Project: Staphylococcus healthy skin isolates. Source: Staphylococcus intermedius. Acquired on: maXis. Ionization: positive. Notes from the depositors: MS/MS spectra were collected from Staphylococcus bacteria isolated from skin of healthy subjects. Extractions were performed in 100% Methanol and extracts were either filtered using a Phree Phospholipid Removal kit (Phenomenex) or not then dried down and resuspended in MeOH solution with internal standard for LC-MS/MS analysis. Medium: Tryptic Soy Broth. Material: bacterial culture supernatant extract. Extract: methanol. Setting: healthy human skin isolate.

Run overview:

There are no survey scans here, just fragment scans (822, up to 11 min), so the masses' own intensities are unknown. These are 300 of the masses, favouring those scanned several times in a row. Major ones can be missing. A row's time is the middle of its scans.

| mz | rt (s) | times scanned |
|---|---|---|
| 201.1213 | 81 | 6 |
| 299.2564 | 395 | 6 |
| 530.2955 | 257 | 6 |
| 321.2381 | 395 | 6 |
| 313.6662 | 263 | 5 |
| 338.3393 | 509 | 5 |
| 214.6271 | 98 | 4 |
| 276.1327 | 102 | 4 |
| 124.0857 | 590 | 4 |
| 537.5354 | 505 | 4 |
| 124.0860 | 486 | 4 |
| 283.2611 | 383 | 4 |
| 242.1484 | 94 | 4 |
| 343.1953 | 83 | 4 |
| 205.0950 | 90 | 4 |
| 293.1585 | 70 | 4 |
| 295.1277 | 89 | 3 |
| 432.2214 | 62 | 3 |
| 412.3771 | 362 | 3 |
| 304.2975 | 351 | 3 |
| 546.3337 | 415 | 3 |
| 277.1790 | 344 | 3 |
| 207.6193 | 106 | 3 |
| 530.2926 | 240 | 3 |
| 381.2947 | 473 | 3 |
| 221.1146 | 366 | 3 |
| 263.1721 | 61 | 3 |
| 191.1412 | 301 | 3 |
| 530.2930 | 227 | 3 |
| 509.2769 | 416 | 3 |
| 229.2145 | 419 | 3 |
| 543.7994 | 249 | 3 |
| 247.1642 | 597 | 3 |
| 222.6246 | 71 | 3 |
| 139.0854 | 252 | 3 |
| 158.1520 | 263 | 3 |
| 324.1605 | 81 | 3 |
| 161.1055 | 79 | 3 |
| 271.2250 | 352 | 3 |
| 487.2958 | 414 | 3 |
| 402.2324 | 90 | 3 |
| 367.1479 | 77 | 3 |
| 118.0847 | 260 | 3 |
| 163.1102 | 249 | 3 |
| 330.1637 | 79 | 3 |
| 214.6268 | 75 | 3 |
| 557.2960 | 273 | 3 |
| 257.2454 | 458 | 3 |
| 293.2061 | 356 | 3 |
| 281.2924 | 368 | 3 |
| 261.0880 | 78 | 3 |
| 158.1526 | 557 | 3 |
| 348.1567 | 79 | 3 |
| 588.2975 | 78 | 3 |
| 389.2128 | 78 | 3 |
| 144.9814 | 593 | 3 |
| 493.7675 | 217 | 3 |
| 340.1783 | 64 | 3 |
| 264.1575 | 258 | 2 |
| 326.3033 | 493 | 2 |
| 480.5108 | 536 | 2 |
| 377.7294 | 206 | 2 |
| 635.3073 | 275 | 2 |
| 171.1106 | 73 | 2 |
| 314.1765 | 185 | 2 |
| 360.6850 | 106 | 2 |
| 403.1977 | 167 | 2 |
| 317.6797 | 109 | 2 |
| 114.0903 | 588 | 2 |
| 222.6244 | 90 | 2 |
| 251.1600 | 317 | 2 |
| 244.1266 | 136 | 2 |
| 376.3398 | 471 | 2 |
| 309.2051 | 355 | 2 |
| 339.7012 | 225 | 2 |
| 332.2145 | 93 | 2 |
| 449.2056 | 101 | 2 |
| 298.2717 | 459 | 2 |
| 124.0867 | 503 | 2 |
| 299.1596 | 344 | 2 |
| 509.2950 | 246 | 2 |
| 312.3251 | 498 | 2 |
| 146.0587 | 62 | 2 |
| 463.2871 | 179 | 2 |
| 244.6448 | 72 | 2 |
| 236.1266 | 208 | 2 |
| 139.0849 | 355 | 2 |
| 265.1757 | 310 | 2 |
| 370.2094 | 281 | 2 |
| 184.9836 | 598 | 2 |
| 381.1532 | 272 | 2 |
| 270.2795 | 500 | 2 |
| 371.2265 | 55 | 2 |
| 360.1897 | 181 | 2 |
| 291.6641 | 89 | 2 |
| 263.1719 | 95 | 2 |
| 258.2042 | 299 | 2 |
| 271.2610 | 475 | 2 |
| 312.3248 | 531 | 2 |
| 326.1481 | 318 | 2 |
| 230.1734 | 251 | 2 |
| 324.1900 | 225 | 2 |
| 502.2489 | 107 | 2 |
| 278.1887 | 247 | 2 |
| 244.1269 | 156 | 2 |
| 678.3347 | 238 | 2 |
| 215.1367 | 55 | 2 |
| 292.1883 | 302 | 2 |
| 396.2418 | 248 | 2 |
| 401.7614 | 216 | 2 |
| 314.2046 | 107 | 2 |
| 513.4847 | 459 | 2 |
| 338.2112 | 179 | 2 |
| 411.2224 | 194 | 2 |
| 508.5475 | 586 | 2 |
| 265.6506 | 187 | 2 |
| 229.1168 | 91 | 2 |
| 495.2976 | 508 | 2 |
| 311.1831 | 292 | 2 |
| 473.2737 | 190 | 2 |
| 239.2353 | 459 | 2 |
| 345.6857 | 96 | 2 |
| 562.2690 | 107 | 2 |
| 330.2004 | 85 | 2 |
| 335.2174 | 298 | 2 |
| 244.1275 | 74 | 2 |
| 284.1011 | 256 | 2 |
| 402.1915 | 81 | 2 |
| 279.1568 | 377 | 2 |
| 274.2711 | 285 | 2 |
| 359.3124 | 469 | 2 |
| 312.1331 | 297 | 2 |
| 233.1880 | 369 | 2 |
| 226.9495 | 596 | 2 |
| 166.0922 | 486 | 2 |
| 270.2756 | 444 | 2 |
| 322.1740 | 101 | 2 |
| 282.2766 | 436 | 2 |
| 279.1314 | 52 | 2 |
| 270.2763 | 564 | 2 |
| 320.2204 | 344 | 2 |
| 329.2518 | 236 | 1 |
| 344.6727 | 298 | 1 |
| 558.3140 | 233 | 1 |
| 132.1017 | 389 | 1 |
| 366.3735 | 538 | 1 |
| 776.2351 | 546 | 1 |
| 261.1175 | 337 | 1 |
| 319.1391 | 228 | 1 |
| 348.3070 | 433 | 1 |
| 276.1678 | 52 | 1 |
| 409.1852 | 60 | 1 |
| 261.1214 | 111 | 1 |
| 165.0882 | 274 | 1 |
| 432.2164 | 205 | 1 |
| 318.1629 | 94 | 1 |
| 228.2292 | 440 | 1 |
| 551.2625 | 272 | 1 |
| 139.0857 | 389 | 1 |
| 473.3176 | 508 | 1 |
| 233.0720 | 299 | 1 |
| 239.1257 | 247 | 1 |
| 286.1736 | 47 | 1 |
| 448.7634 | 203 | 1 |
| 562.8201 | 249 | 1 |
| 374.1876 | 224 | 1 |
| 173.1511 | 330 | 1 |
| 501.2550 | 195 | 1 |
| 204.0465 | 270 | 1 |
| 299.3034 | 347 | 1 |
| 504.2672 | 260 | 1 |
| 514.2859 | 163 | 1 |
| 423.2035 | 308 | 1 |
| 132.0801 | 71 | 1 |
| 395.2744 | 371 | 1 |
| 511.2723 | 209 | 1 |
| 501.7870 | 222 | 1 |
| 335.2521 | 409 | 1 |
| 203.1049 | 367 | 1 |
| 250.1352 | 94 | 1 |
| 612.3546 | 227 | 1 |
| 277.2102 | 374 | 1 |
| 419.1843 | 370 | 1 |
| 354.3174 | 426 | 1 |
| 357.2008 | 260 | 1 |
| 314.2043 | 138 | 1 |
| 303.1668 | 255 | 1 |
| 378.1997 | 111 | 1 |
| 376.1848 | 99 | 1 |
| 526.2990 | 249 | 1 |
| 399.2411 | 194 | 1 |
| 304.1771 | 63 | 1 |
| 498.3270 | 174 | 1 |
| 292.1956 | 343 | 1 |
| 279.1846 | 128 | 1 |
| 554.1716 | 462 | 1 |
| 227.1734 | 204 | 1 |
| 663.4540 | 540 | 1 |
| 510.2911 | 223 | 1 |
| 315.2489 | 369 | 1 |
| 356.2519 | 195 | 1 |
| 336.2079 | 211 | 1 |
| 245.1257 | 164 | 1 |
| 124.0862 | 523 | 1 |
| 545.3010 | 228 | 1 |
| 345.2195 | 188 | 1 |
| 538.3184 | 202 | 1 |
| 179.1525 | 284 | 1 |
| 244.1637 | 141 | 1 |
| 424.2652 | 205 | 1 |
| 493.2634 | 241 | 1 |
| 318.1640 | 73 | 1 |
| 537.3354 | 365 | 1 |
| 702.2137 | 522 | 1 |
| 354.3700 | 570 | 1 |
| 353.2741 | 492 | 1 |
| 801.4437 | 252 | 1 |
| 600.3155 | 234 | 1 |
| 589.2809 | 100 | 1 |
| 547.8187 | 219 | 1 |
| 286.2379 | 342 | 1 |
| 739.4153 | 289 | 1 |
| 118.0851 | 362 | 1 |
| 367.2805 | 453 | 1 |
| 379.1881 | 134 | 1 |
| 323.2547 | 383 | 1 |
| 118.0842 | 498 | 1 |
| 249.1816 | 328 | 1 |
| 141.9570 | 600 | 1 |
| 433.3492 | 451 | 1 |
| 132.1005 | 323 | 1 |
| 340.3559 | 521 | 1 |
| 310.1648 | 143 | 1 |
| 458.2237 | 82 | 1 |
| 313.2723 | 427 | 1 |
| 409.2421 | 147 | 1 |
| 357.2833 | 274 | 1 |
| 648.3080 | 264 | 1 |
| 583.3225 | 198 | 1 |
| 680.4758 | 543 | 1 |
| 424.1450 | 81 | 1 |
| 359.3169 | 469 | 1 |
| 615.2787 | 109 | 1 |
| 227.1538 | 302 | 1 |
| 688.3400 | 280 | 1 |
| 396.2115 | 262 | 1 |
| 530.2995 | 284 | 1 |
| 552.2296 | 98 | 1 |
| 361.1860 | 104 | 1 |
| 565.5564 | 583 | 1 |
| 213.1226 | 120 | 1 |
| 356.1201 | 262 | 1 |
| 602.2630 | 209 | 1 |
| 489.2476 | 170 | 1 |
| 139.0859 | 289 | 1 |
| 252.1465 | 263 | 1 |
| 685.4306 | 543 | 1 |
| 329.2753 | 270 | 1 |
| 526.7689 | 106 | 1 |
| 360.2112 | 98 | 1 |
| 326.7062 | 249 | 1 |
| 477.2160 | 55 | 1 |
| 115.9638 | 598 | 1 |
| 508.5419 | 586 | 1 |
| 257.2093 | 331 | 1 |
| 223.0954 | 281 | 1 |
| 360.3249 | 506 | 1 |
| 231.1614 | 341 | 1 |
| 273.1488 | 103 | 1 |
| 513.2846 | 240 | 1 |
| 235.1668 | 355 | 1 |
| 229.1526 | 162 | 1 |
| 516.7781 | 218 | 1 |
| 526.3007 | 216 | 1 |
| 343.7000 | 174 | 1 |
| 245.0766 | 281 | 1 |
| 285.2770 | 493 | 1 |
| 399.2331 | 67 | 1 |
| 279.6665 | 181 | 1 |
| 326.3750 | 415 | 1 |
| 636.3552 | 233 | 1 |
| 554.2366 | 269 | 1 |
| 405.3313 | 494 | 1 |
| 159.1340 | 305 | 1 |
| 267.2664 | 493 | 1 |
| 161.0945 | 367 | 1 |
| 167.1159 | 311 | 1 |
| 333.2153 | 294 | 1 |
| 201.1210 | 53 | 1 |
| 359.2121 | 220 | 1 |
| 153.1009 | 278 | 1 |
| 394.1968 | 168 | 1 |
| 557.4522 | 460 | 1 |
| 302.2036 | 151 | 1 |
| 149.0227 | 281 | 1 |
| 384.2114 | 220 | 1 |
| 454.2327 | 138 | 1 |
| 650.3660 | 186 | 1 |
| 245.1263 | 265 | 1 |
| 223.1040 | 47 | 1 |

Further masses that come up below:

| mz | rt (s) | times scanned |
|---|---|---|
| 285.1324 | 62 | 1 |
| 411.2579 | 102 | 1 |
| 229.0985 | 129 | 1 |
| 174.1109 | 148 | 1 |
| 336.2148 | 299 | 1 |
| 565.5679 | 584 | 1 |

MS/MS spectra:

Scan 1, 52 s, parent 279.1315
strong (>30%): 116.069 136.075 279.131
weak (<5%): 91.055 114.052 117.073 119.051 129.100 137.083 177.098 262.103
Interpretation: Level 3: C14H18N2O4 | [M+H]+ | tyrosyl-proline or isomer | NC(Cc1ccc(O)cc1)C(=O)N1CCCC1C(=O)O. Class: Carboxylic acids and derivatives.
Peak formulas, by exact mass:
91.055 = C7H7+
116.069 = C5H10NO2+
136.075 = C8H10NO+
279.131 = C14H19N2O4+ (precursor)

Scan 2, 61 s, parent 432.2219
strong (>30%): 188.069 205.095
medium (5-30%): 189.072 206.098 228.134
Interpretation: Tentatively CC(C)CC(NC(=O)C(N)CC(N)=O)C(=O)NC(Cc1c[nH]c2ccccc12)C(=O)O or a related isomer (C21H29N5O5, [M+H]+). Confidence 0.52.
Candidates for C21H29N5O5 [M+H]+, with the chance of each:
23% CC(C)CC(NC(=O)C(N)CC(N)=O)C(=O)NC(Cc1c[nH]c2ccccc12)C(=O)O
7% CCC(C)C(NC(=O)C(N)CC(N)=O)C(=O)NC(Cc1c[nH]c2ccccc12)C(=O)O
70% something else
Peak formulas, by exact mass:
228.134 = C10H18N3O3+

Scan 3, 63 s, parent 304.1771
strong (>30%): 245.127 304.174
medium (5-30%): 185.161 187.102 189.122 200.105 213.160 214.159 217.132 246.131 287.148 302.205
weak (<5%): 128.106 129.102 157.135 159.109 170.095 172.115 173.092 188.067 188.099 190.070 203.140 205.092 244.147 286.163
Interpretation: Tentatively N=C(N)NCCCC1NC(=O)C(Cc2ccccc2)NC1=O or a related isomer (C15H21N5O2, [M+H]+). Confidence 0.60.
Peak formulas, by exact mass:
128.106 = C7H14NO+
129.102 = C6H13N2O+
157.135 = C8H17N2O+
170.095 = C12H12N+
217.132 = C13H17N2O+ (C2H5N3O lost)
245.127 = C14H17N2O2+ (CH5N3 lost)
286.163 = C15H20N5O+ (H2O lost)
287.148 = C15H19N4O2+ (NH3 lost)
304.174 = C15H22N5O2+ (precursor)

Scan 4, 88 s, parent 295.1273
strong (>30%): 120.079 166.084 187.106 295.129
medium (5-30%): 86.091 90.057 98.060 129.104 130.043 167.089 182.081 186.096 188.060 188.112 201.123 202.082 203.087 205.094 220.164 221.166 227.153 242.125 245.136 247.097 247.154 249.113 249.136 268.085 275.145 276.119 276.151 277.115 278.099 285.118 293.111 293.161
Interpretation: [M+H]+ of C14H18N2O5; best candidate, uncertain: Glutamylphenylalanine, NC(CCC(=O)NC(Cc1ccccc1)C(=O)O)C(=O)O. Confidence 0.56. Likely class: Carboxylic acids and derivatives.
Candidates for C14H18N2O5 [M+H]+, with the chance of each:
56% Glutamylphenylalanine, NC(CCC(=O)NC(Cc1ccccc1)C(=O)O)C(=O)O
10% CC(=O)NC(CO)C(=O)NC(Cc1ccccc1)C(=O)O
3% Gaburedin A, O=C(O)CCCNC(=O)NC(Cc1ccccc1)C(=O)O
31% something else
Peak formulas, by exact mass:
98.060 = C5H8NO+
120.079 = C8H10N+
182.081 = C9H12NO3+
187.106 = C8H15N2O3+
277.115 = C14H17N2O4+ (H2O lost)
278.099 = C14H16NO5+ (NH3 lost)
295.129 = C14H19N2O5+ (precursor)

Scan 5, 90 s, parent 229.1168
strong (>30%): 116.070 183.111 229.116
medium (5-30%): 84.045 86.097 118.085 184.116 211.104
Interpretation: Level 3: C10H16N2O4 | [M+H]+ | Pyroglutamylvaline or isomer | CC(C)C(NC(=O)C1CCC(=O)N1)C(=O)O. Class: Organic acids and derivatives > Carboxylic acids and derivatives.
Peak formulas, by exact mass:
84.045 = C4H6NO+
86.097 = C5H12N+
116.070 = C5H10NO2+
118.085 = C5H12NO2+
183.111 = C9H15N2O2+ (CH2O2 lost)
229.116 = C10H17N2O4+ (precursor)

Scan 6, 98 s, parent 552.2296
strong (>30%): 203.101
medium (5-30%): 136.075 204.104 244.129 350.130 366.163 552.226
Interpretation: Tentatively CC(NC(=O)C(N)CC(=O)O)C(=O)NC(Cc1ccc(O)cc1)C(=O)N1CCCC1C(=O)NC(CO)C(=O)O or a related isomer (C24H33N5O10, [M+H]+). Confidence 0.54. Likely class: Polypeptides.
Peak formulas, by exact mass:
136.075 = C8H10NO+
244.129 = C10H18N3O4+
350.130 = C11H20N5O8+
552.226 = C24H34N5O10+ (precursor)

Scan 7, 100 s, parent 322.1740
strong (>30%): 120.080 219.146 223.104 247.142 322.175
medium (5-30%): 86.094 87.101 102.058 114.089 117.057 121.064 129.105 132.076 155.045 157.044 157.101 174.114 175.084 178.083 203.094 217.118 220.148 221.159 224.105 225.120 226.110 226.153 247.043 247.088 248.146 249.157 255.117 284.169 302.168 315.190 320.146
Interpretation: Tentatively Val-Phe-Gly, CC(C)C(N)C(=O)NC(Cc1ccccc1)C(=O)NCC(=O)O or a related isomer (C16H23N3O4, [M+H]+). Confidence 0.61. Likely class: Polypeptides. A better scan would help confirm this.
Peak formulas, by exact mass:
120.080 = C8H10N+
121.064 = C8H9O+
132.076 = C4H10N3O2+
155.045 = C6H7N2O3+
157.101 = C12H13+
174.114 = C8H16NO3+
178.083 = C5H12N3O4+
217.118 = C9H17N2O4+
226.153 = C11H20N3O2+ (C5H4O2 lost)
247.142 = C14H19N2O2+ (C2H5NO2 lost)
249.157 = C14H21N2O2+ (C2H3NO2 lost)
322.175 = C16H24N3O4+ (precursor)

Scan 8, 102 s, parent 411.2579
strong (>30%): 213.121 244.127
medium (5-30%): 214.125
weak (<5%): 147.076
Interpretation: [M+H]+ of C20H34N4O5; probably CC(C)C(N)C(=O)NC(C(=O)N1CCCC1C(=O)N1CCCC1C(=O)O)C(C)C or a near isomer. Confidence 0.74.
Peak formulas, by exact mass:
147.076 = C5H11N2O3+
244.127 = C10H18N3O4+

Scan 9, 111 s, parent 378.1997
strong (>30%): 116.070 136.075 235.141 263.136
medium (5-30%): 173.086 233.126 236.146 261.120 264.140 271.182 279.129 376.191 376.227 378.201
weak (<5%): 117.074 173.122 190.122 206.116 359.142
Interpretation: Tentatively Tyr-Val-Pro, CC(C)C(NC(=O)C(N)Cc1ccc(O)cc1)C(=O)N1CCCC1C(=O)O or a related isomer (C19H27N3O5, [M+H]+). Confidence 0.68. Likely class: Carboxylic acids and derivatives.
Peak formulas, by exact mass:
116.070 = C5H10NO2+
136.075 = C8H10NO+
190.122 = C12H16NO+
206.116 = C12H16NO2+
261.120 = C14H17N2O3+
263.136 = C14H19N2O3+
271.182 = C17H23N2O+
378.201 = C19H28N3O5+ (precursor)

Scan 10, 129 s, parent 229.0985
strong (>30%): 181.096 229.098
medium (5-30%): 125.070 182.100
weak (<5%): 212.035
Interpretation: Tentatively cyclo(methionylpropyl), CSCCC1NC(=O)C2CCCN2C1=O or a related isomer (C10H16N2O2S, [M+H]+). Confidence 0.61. Likely class: Carboxylic acids and derivatives.
Peak formulas, by exact mass:
125.070 = C6H9N2O+
181.096 = C9H13N2O2+ (CH4S lost)
229.098 = C10H17N2O2S+ (precursor)

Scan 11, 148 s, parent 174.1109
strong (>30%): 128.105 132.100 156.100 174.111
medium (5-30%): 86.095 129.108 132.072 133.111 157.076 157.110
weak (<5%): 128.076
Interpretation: Neutral formula C8H15NO3 ([M+H]+); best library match N-acetyl-l-leucine, SMILES CC(=O)NC(CC(C)C)C(=O)O. Isomers are not excluded. Compound class: Organic acids and derivatives > Carboxylic acids and derivatives.
Peak formulas, by exact mass:
86.095 = C5H12N+ (C3H4O3 lost)
128.105 = C7H14NO+ (CH2O2 lost)
132.100 = C6H14NO2+ (C2H2O lost)
156.100 = C8H14NO2+ (H2O lost)
174.111 = C8H16NO3+ (precursor)

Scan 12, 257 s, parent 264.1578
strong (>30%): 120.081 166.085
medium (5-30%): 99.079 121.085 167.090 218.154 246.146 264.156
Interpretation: [M+H]+ of C15H21NO3. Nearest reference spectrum Phe-C6:0, CCCCCC(=O)NC(Cc1ccccc1)C(=O)O; the fit is partial, so an isomer is as likely.
Peak formulas, by exact mass:
99.079 = C6H11O+
120.081 = C8H10N+
166.085 = C9H12NO2+ (C6H10O lost)
218.154 = C14H20NO+ (CH2O2 lost)
264.156 = C15H22NO3+ (precursor)

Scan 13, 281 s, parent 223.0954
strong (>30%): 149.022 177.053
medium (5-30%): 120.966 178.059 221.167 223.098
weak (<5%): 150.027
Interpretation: Diethyl phthalate, CCOC(=O)c1ccccc1C(=O)OCC; C12H14O4, [M+H]+. No standard was run. Confidence 0.95.
Candidates for C12H14O4 [M+H]+, with the chance of each:
95% Diethyl phthalate, CCOC(=O)c1ccccc1C(=O)OCC
5% something else
Peak formulas, by exact mass:
149.022 = C8H5O3+ (C4H10O lost)
177.053 = C10H9O3+ (C2H6O lost)
223.098 = C12H15O4+ (precursor)

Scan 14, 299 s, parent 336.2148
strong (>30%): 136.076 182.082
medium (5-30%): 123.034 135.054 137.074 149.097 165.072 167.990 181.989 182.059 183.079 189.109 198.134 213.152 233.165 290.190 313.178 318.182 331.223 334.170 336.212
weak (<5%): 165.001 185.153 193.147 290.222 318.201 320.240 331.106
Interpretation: Tentatively C10:0 N-Acyl Tyrosine, CCCCCCCCCC(=O)NC(Cc1ccc(O)cc1)C(=O)O or a related isomer (C19H29NO4, [M+H]+). Confidence 0.56. Likely class: Carboxylic acids and derivatives.
Candidates for C19H29NO4 [M+H]+, with the chance of each:
45% C10:0 N-Acyl Tyrosine, CCCCCCCCCC(=O)NC(Cc1ccc(O)cc1)C(=O)O
55% something else
Peak formulas, by exact mass:
136.076 = C8H10NO+
149.097 = C10H13O+
182.059 = C12H8NO+
182.082 = C9H12NO3+
183.079 = C13H11O+
185.153 = C11H21O2+

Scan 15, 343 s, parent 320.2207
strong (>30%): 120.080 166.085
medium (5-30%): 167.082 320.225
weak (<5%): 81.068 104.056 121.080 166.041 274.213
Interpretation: [M+H]+ of C19H29NO3, probably Phe-C10:0, CCCCCCCCCC(=O)NC(Cc1ccccc1)C(=O)O. Confidence 0.74. Likely class: Carboxylic acids and derivatives.
Candidates for C19H29NO3 [M+H]+, with the chance of each:
74% Phe-C10:0, CCCCCCCCCC(=O)NC(Cc1ccccc1)C(=O)O
26% something else
Peak formulas, by exact mass:
81.068 = C6H9+
120.080 = C8H10N+ phenylalanine immonium
166.085 = C9H12NO2+ (piece *NC(Cc1ccccc1)C(=O)O)
274.213 = C18H28NO+ (CH2O2 lost)
320.225 = C19H30NO3+ (precursor)

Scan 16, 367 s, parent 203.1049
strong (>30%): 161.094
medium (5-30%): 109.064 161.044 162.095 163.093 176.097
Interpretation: Tentatively CC(=O)c1ccc2c(c1)C=CC(C)(C)O2 or a related isomer (C13H14O2, [M+H]+). A better scan would help confirm this. Confidence 0.57.
Candidates for C13H14O2 [M+H]+, with the chance of each:
40% CC(=O)c1ccc2c(c1)C=CC(C)(C)O2
8% octadecanoyl-[ACP], C=C(C)C1Cc2cc(C(C)=O)ccc2O1
52% something else
Peak formulas, by exact mass:
109.064 = C7H9O+ (C6H6O lost)
161.094 = C11H13O+ (C2H2O lost)

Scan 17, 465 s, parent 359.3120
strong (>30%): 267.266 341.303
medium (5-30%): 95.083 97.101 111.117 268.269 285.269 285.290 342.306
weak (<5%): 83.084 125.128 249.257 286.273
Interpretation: Likely the lipid MG 18:0 (C21H42O4, [M+H]+). Confidence 0.73.
Peak formulas, by exact mass:
83.084 = C6H11+
97.101 = C7H13+
111.117 = C8H15+
249.257 = C18H33+
267.266 = C18H35O+ (C3H8O3 lost)
341.303 = C21H41O3+ (H2O lost)

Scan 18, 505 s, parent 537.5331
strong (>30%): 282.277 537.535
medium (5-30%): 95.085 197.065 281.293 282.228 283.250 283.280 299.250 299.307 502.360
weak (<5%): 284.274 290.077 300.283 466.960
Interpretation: Tentatively N-[2-(hexadecanoylamino)ethyl]hexadecanamide, CCCCCCCCCCCCCCCC(=O)NCCNC(=O)CCCCCCCCCCCCCCC or a related isomer (C34H68N2O2, [M+H]+). Confidence 0.68.
Peak formulas, by exact mass:
95.085 = C7H11+
281.293 = C18H37N2+
282.277 = C18H36NO+
299.307 = C18H39N2O+
537.535 = C34H69N2O2+ (precursor)

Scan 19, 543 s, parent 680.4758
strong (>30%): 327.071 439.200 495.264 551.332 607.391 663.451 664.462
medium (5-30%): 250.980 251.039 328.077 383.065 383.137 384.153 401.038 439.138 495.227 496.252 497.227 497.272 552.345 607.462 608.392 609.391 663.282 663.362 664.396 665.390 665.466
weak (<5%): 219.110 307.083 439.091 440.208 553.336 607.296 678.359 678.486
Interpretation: [M+NH4]+ of C42H63O4P, probably Tris(2,4-di-tert-butylphenyl)phosphate, CC(C)(C)c1ccc(OP(=O)(Oc2ccc(C(C)(C)C)cc2C(C)(C)C)Oc2ccc(C(C)(C)C)cc2C(C)(C)C)c(C(C)(C)C)c1. Confidence 0.74. Likely class: Organic phosphoric acids and derivatives. A better scan would help confirm this.
Candidates for C42H63O4P [M+NH4]+, with the chance of each:
74% Tris(2,4-di-tert-butylphenyl)phosphate, CC(C)(C)c1ccc(OP(=O)(Oc2ccc(C(C)(C)C)cc2C(C)(C)C)Oc2ccc(C(C)(C)C)cc2C(C)(C)C)c(C(C)(C)C)c1
26% something else
Peak formulas, by exact mass:
383.137 = C22H24O4P+
439.200 = C26H32O4P+
495.264 = C30H40O4P+
551.332 = C34H48O4P+
607.391 = C38H56O4P+ (C4H11N lost)
663.451 = C42H64O4P+ (NH3 lost)

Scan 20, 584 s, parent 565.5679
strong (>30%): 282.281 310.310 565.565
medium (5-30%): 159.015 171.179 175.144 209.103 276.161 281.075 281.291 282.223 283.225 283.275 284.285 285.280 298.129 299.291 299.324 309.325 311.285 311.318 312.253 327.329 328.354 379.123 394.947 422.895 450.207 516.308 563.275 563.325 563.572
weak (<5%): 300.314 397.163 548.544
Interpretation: [M+H]+ of C36H72N2O2; probably N-[2-(hexadecanoylamino)ethyl]octadecanamide, CCCCCCCCCCCCCCCCCC(=O)NCCNC(=O)CCCCCCCCCCCCCCC or a near isomer. Confidence 0.72. Likely class: Fatty Acyls. A better scan would help confirm this.
Peak formulas, by exact mass:
175.144 = C8H19N2O2+
282.281 = C18H36NO+
283.275 = C17H35N2O+
285.280 = C18H37O2+
299.291 = C19H39O2+
309.325 = C20H41N2+
310.310 = C20H40NO+
328.354 = C21H46NO+
548.544 = C36H70NO2+ (NH3 lost)
565.565 = C36H73N2O2+ (precursor)

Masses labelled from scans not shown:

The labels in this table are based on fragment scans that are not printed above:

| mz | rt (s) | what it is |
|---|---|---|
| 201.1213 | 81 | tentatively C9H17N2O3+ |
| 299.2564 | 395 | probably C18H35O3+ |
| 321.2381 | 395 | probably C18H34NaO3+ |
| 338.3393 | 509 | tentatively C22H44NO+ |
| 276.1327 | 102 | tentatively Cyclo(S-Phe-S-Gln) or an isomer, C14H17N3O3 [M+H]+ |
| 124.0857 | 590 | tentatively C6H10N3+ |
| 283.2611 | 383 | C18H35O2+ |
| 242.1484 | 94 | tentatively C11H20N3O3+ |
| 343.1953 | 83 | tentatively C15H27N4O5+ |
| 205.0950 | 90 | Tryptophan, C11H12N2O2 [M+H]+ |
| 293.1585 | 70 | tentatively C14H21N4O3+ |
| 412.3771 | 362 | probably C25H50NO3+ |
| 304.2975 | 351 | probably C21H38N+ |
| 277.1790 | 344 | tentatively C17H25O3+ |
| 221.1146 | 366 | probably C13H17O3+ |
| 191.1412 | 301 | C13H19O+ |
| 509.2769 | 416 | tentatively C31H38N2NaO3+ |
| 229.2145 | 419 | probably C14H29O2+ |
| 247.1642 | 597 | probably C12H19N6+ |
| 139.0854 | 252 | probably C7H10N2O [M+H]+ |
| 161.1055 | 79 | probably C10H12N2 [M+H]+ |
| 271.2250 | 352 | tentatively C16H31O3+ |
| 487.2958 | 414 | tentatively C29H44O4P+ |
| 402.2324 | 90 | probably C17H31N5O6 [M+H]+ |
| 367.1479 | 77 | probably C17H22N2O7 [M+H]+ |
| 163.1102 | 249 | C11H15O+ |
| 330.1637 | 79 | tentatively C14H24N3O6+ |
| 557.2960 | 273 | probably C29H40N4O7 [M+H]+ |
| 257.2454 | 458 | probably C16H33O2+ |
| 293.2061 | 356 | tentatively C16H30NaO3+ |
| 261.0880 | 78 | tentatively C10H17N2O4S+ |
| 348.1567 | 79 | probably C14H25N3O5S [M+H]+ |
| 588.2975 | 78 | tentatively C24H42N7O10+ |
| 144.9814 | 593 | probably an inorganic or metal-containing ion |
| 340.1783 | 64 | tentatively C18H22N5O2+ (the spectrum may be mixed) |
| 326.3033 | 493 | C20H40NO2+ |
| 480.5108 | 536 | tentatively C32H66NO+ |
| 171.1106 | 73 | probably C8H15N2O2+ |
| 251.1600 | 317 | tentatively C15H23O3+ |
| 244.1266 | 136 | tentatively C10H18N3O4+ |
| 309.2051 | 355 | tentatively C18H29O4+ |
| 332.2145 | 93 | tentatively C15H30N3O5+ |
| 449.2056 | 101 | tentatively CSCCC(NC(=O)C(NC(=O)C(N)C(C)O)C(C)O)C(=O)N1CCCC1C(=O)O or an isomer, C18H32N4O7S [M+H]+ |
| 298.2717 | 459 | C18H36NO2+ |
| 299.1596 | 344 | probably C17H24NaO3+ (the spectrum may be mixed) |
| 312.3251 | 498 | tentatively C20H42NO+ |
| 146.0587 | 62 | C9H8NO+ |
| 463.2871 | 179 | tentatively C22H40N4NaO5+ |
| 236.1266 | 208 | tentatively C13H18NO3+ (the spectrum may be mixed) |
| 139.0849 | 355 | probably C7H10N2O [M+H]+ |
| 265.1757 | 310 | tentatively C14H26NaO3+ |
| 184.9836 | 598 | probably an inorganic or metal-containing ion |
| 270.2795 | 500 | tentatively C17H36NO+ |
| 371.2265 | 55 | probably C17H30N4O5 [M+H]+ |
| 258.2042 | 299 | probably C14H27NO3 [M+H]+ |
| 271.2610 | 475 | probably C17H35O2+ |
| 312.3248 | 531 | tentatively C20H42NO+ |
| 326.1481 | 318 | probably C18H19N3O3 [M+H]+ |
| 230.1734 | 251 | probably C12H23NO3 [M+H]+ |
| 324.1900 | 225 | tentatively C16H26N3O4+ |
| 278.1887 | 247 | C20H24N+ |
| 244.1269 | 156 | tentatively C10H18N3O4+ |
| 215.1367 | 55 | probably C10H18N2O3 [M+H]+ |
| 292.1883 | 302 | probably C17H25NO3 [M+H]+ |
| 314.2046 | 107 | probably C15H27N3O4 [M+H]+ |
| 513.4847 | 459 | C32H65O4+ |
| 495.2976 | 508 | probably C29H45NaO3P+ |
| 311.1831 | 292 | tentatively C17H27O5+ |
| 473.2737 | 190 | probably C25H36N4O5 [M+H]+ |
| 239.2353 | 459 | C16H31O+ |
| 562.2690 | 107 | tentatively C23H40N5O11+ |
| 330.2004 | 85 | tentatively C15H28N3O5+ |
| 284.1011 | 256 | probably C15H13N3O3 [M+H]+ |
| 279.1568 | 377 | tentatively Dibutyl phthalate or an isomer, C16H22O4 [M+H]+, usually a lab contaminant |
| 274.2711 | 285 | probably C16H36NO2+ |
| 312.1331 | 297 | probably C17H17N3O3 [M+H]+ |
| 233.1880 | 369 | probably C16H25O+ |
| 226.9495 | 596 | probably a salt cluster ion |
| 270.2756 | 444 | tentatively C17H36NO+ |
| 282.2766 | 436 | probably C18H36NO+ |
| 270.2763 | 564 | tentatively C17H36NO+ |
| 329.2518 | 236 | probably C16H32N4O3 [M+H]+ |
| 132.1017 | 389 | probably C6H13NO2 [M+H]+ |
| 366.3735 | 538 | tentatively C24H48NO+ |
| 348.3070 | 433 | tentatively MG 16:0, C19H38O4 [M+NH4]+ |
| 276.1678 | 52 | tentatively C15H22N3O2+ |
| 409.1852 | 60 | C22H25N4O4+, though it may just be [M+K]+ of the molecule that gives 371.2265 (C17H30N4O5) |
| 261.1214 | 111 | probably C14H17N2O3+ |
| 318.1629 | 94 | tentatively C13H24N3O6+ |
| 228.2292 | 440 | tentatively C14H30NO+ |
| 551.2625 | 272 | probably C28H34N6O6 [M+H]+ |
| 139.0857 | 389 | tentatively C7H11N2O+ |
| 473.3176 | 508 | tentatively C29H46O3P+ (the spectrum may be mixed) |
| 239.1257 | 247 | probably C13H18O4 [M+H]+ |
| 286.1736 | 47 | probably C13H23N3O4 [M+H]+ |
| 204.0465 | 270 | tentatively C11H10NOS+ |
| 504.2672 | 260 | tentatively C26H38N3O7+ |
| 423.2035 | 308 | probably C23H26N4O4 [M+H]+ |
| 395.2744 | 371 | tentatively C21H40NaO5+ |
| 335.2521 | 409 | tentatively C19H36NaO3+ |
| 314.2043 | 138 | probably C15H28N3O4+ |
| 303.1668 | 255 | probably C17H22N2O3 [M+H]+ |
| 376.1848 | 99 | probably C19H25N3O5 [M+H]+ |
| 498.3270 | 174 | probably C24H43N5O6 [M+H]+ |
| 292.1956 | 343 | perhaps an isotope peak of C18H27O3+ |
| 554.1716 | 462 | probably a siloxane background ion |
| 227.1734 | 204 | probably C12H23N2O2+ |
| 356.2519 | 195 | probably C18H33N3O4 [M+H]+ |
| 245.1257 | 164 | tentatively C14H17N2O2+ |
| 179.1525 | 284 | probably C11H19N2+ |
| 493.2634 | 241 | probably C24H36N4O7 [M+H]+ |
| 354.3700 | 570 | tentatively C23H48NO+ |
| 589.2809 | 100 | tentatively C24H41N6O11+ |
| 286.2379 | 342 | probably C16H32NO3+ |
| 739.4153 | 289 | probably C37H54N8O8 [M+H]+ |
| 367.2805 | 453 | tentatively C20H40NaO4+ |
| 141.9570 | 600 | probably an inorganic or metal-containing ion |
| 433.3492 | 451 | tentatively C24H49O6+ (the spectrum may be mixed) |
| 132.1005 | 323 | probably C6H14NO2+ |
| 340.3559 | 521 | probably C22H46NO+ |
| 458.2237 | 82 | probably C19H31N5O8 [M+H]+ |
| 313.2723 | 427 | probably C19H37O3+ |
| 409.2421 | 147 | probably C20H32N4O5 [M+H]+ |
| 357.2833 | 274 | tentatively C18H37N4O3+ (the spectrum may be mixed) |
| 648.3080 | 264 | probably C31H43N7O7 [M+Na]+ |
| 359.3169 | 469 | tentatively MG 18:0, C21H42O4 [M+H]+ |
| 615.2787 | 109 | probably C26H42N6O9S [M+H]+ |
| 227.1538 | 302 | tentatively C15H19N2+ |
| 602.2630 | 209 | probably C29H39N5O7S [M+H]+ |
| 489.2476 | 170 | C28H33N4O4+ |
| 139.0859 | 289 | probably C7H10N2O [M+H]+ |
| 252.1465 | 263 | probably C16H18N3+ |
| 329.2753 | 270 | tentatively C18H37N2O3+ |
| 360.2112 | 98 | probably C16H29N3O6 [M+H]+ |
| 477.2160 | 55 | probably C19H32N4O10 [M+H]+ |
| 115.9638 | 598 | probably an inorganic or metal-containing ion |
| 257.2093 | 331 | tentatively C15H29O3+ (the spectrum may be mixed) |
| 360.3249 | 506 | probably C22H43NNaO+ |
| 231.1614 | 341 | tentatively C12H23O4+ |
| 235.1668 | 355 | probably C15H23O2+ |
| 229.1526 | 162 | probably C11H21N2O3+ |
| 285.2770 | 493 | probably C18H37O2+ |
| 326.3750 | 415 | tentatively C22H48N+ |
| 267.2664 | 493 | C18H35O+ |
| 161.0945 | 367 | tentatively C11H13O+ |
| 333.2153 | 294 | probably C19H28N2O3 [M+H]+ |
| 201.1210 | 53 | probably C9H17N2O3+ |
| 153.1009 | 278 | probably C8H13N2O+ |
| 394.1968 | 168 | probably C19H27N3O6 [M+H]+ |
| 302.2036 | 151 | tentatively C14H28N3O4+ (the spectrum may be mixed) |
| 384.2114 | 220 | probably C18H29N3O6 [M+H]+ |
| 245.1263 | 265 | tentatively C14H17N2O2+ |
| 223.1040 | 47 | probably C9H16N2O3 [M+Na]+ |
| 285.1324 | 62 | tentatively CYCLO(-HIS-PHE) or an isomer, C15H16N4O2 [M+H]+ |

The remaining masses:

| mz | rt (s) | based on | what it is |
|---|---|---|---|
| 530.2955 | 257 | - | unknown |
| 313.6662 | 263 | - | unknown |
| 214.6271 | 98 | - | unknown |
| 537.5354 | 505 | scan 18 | tentatively N-[2-(hexadecanoylamino)ethyl]hexadecanamide or an isomer, C34H68N2O2 [M+H]+, usually a lab contaminant |
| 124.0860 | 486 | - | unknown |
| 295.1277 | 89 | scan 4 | tentatively Glutamylphenylalanine, C14H18N2O5 [M+H]+ |
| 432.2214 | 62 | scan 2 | tentatively CC(C)CC(NC(=O)C(N)CC(N)=O)C(=O)NC(Cc1c[nH]c2ccccc12)C(=O)O or an isomer, C21H29N5O5 [M+H]+ |
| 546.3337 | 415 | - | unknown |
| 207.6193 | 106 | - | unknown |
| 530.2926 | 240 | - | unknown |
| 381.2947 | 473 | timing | probably [M+Na]+ of the molecule that gives 359.3124 (likely MG 18:0) |
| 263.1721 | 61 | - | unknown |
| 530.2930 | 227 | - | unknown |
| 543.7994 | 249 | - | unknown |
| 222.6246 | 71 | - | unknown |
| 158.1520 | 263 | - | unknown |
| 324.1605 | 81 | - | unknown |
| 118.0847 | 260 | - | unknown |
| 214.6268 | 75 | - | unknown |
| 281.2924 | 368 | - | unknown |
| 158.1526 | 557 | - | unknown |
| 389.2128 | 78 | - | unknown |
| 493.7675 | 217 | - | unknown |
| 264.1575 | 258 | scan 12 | tentatively Phe-C6:0 or an isomer, C15H21NO3 [M+H]+ |
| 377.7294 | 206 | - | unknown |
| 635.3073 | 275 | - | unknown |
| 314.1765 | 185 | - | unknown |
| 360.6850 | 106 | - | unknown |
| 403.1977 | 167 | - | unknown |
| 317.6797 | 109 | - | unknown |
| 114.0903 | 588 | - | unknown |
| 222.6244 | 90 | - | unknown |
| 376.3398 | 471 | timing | probably [M+NH4]+ of the molecule that gives 359.3124 (likely MG 18:0) |
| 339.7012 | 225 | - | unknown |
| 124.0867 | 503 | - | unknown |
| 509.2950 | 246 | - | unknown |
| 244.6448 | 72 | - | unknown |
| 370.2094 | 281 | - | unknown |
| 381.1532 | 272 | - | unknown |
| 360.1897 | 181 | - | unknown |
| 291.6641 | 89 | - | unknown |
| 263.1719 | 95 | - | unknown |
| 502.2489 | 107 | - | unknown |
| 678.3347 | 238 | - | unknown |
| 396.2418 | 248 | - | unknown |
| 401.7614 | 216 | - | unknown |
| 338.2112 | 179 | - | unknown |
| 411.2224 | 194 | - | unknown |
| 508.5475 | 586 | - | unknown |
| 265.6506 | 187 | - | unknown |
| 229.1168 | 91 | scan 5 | tentatively Pyroglutamylvaline or an isomer, C10H16N2O4 [M+H]+ |
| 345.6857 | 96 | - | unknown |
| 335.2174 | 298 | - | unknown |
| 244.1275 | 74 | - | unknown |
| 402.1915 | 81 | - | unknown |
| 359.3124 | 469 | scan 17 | likely MG 18:0, C21H42O4 [M+H]+ |
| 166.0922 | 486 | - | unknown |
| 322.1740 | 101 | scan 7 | tentatively Val-Phe-Gly or an isomer, C16H23N3O4 [M+H]+ |
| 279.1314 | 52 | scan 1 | tentatively tyrosyl-proline or an isomer, C14H18N2O4 [M+H]+ |
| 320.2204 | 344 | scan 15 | likely Phe-C10:0, C19H29NO3 [M+H]+ |
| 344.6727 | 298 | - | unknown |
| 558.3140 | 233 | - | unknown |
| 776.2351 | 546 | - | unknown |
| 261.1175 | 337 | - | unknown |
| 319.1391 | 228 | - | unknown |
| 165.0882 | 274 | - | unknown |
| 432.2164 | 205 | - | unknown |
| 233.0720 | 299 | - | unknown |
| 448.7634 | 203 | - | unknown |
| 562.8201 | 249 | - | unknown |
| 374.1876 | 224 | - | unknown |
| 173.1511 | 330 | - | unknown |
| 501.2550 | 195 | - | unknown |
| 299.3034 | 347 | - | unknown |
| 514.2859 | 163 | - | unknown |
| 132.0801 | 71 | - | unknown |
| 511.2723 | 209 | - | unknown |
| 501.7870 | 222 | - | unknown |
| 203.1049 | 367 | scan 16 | tentatively CC(=O)c1ccc2c(c1)C=CC(C)(C)O2 or an isomer, C13H14O2 [M+H]+ |
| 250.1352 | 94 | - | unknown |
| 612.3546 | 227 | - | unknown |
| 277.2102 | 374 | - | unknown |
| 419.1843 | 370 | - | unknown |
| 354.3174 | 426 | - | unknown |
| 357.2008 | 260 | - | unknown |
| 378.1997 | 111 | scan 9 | tentatively Tyr-Val-Pro or an isomer, C19H27N3O5 [M+H]+ |
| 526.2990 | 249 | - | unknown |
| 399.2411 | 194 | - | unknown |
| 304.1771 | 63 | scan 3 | tentatively N=C(N)NCCCC1NC(=O)C(Cc2ccccc2)NC1=O or an isomer, C15H21N5O2 [M+H]+ |
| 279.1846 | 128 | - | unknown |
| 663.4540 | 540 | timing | probably [M+H]+ of the molecule that gives 680.4758 (likely Tris(2,4-di-tert-butylphenyl)phosphate), usually a lab contaminant |
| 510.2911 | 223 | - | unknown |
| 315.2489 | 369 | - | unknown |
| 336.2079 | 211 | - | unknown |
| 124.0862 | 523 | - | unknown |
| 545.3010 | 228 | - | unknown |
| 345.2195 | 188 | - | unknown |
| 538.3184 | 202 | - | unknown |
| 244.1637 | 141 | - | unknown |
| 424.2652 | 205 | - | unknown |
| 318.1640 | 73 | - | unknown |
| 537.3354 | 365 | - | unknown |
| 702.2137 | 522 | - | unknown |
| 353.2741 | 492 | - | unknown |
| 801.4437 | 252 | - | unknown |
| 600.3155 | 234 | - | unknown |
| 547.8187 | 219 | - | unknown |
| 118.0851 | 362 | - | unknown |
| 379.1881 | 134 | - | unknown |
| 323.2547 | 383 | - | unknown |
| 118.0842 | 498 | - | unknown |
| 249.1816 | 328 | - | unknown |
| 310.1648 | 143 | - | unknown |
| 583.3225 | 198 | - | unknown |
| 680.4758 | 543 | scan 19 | likely Tris(2,4-di-tert-butylphenyl)phosphate, C42H63O4P [M+NH4]+, usually a lab contaminant |
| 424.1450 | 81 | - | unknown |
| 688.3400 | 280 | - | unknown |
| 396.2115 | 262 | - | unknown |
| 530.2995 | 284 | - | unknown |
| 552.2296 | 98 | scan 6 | tentatively CC(NC(=O)C(N)CC(=O)O)C(=O)NC(Cc1ccc(O)cc1)C(=O)N1CCCC1C(=O)NC(CO)C(=O)O or an isomer, C24H33N5O10 [M+H]+ |
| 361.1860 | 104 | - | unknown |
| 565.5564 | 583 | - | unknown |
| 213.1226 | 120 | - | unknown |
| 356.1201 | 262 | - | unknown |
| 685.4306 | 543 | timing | probably [M+Na]+ of the molecule that gives 680.4758 (likely Tris(2,4-di-tert-butylphenyl)phosphate), usually a lab contaminant |
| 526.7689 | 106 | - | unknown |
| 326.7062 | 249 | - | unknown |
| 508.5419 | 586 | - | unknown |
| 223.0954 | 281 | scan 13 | Diethyl phthalate, C12H14O4 [M+H]+, usually a lab contaminant |
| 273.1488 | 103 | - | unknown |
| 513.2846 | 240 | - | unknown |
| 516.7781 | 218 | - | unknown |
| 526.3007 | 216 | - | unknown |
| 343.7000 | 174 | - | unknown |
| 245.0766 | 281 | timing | probably [M+Na]+ of the molecule that gives 223.0954 (Diethyl phthalate), usually a lab contaminant |
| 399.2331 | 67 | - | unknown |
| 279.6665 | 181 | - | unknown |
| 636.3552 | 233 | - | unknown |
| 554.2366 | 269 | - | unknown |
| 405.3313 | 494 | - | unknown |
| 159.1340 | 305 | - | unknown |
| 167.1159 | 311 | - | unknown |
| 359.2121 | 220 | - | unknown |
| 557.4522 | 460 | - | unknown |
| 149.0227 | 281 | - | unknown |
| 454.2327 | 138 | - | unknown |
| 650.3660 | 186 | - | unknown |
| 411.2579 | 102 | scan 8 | likely CC(C)C(N)C(=O)NC(C(=O)N1CCCC1C(=O)N1CCCC1C(=O)O)C(C)C or an isomer, C20H34N4O5 [M+H]+ |
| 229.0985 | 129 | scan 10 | tentatively cyclo(methionylpropyl) or an isomer, C10H16N2O2S [M+H]+ |
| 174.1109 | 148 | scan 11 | putatively N-acetyl-l-leucine or an isomer, C8H15NO3 [M+H]+ |
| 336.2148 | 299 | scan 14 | tentatively C10:0 N-Acyl Tyrosine or an isomer, C19H29NO4 [M+H]+ |
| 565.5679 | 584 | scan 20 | likely N-[2-(hexadecanoylamino)ethyl]octadecanamide or an isomer, C36H72N2O2 [M+H]+, usually a lab contaminant |

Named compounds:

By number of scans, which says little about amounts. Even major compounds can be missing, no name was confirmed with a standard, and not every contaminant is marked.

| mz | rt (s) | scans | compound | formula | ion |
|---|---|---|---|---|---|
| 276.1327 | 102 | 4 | tentatively Cyclo(S-Phe-S-Gln) or an isomer | C14H17N3O3 | [M+H]+ |
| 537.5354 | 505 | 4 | tentatively N-[2-(hexadecanoylamino)ethyl]hexadecanamide or an isomer, usually a lab contaminant | C34H68N2O2 | [M+H]+ |
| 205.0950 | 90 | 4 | Tryptophan | C11H12N2O2 | [M+H]+ |
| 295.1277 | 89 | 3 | tentatively Glutamylphenylalanine | C14H18N2O5 | [M+H]+ |
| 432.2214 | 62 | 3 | tentatively CC(C)CC(NC(=O)C(N)CC(N)=O)C(=O)NC(Cc1c[nH]c2ccccc12)C(=O)O or an isomer | C21H29N5O5 | [M+H]+ |
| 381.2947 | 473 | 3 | likely MG 18:0 | C21H42O4 | probably [M+Na]+ |
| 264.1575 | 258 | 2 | tentatively Phe-C6:0 or an isomer | C15H21NO3 | [M+H]+ |
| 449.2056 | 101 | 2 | tentatively CSCCC(NC(=O)C(NC(=O)C(N)C(C)O)C(C)O)C(=O)N1CCCC1C(=O)O or an isomer | C18H32N4O7S | [M+H]+ |
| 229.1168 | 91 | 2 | tentatively Pyroglutamylvaline or an isomer | C10H16N2O4 | [M+H]+ |
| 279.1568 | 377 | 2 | tentatively Dibutyl phthalate or an isomer, usually a lab contaminant | C16H22O4 | [M+H]+ |
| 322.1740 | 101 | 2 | tentatively Val-Phe-Gly or an isomer | C16H23N3O4 | [M+H]+ |
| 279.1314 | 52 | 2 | tentatively tyrosyl-proline or an isomer | C14H18N2O4 | [M+H]+ |
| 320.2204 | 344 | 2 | likely Phe-C10:0 | C19H29NO3 | [M+H]+ |
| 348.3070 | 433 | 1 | tentatively MG 16:0 | C19H38O4 | [M+NH4]+ |
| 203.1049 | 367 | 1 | tentatively CC(=O)c1ccc2c(c1)C=CC(C)(C)O2 or an isomer | C13H14O2 | [M+H]+ |
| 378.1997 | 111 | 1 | tentatively Tyr-Val-Pro or an isomer | C19H27N3O5 | [M+H]+ |
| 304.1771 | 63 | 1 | tentatively N=C(N)NCCCC1NC(=O)C(Cc2ccccc2)NC1=O or an isomer | C15H21N5O2 | [M+H]+ |
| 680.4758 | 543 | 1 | likely Tris(2,4-di-tert-butylphenyl)phosphate, usually a lab contaminant | C42H63O4P | [M+NH4]+ |
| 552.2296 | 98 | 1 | tentatively CC(NC(=O)C(N)CC(=O)O)C(=O)NC(Cc1ccc(O)cc1)C(=O)N1CCCC1C(=O)NC(CO)C(=O)O or an isomer | C24H33N5O10 | [M+H]+ |
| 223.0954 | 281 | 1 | Diethyl phthalate, usually a lab contaminant | C12H14O4 | [M+H]+ |
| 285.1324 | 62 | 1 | tentatively CYCLO(-HIS-PHE) or an isomer | C15H16N4O2 | [M+H]+ |
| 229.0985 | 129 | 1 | tentatively cyclo(methionylpropyl) or an isomer | C10H16N2O2S | [M+H]+ |
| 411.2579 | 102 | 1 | likely CC(C)C(N)C(=O)NC(C(=O)N1CCCC1C(=O)N1CCCC1C(=O)O)C(C)C or an isomer | C20H34N4O5 | [M+H]+ |
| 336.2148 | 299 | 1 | tentatively C10:0 N-Acyl Tyrosine or an isomer | C19H29NO4 | [M+H]+ |
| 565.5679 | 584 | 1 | likely N-[2-(hexadecanoylamino)ethyl]octadecanamide or an isomer, usually a lab contaminant | C36H72N2O2 | [M+H]+ |
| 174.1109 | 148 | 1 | putatively N-acetyl-l-leucine or an isomer | C8H15NO3 | [M+H]+ |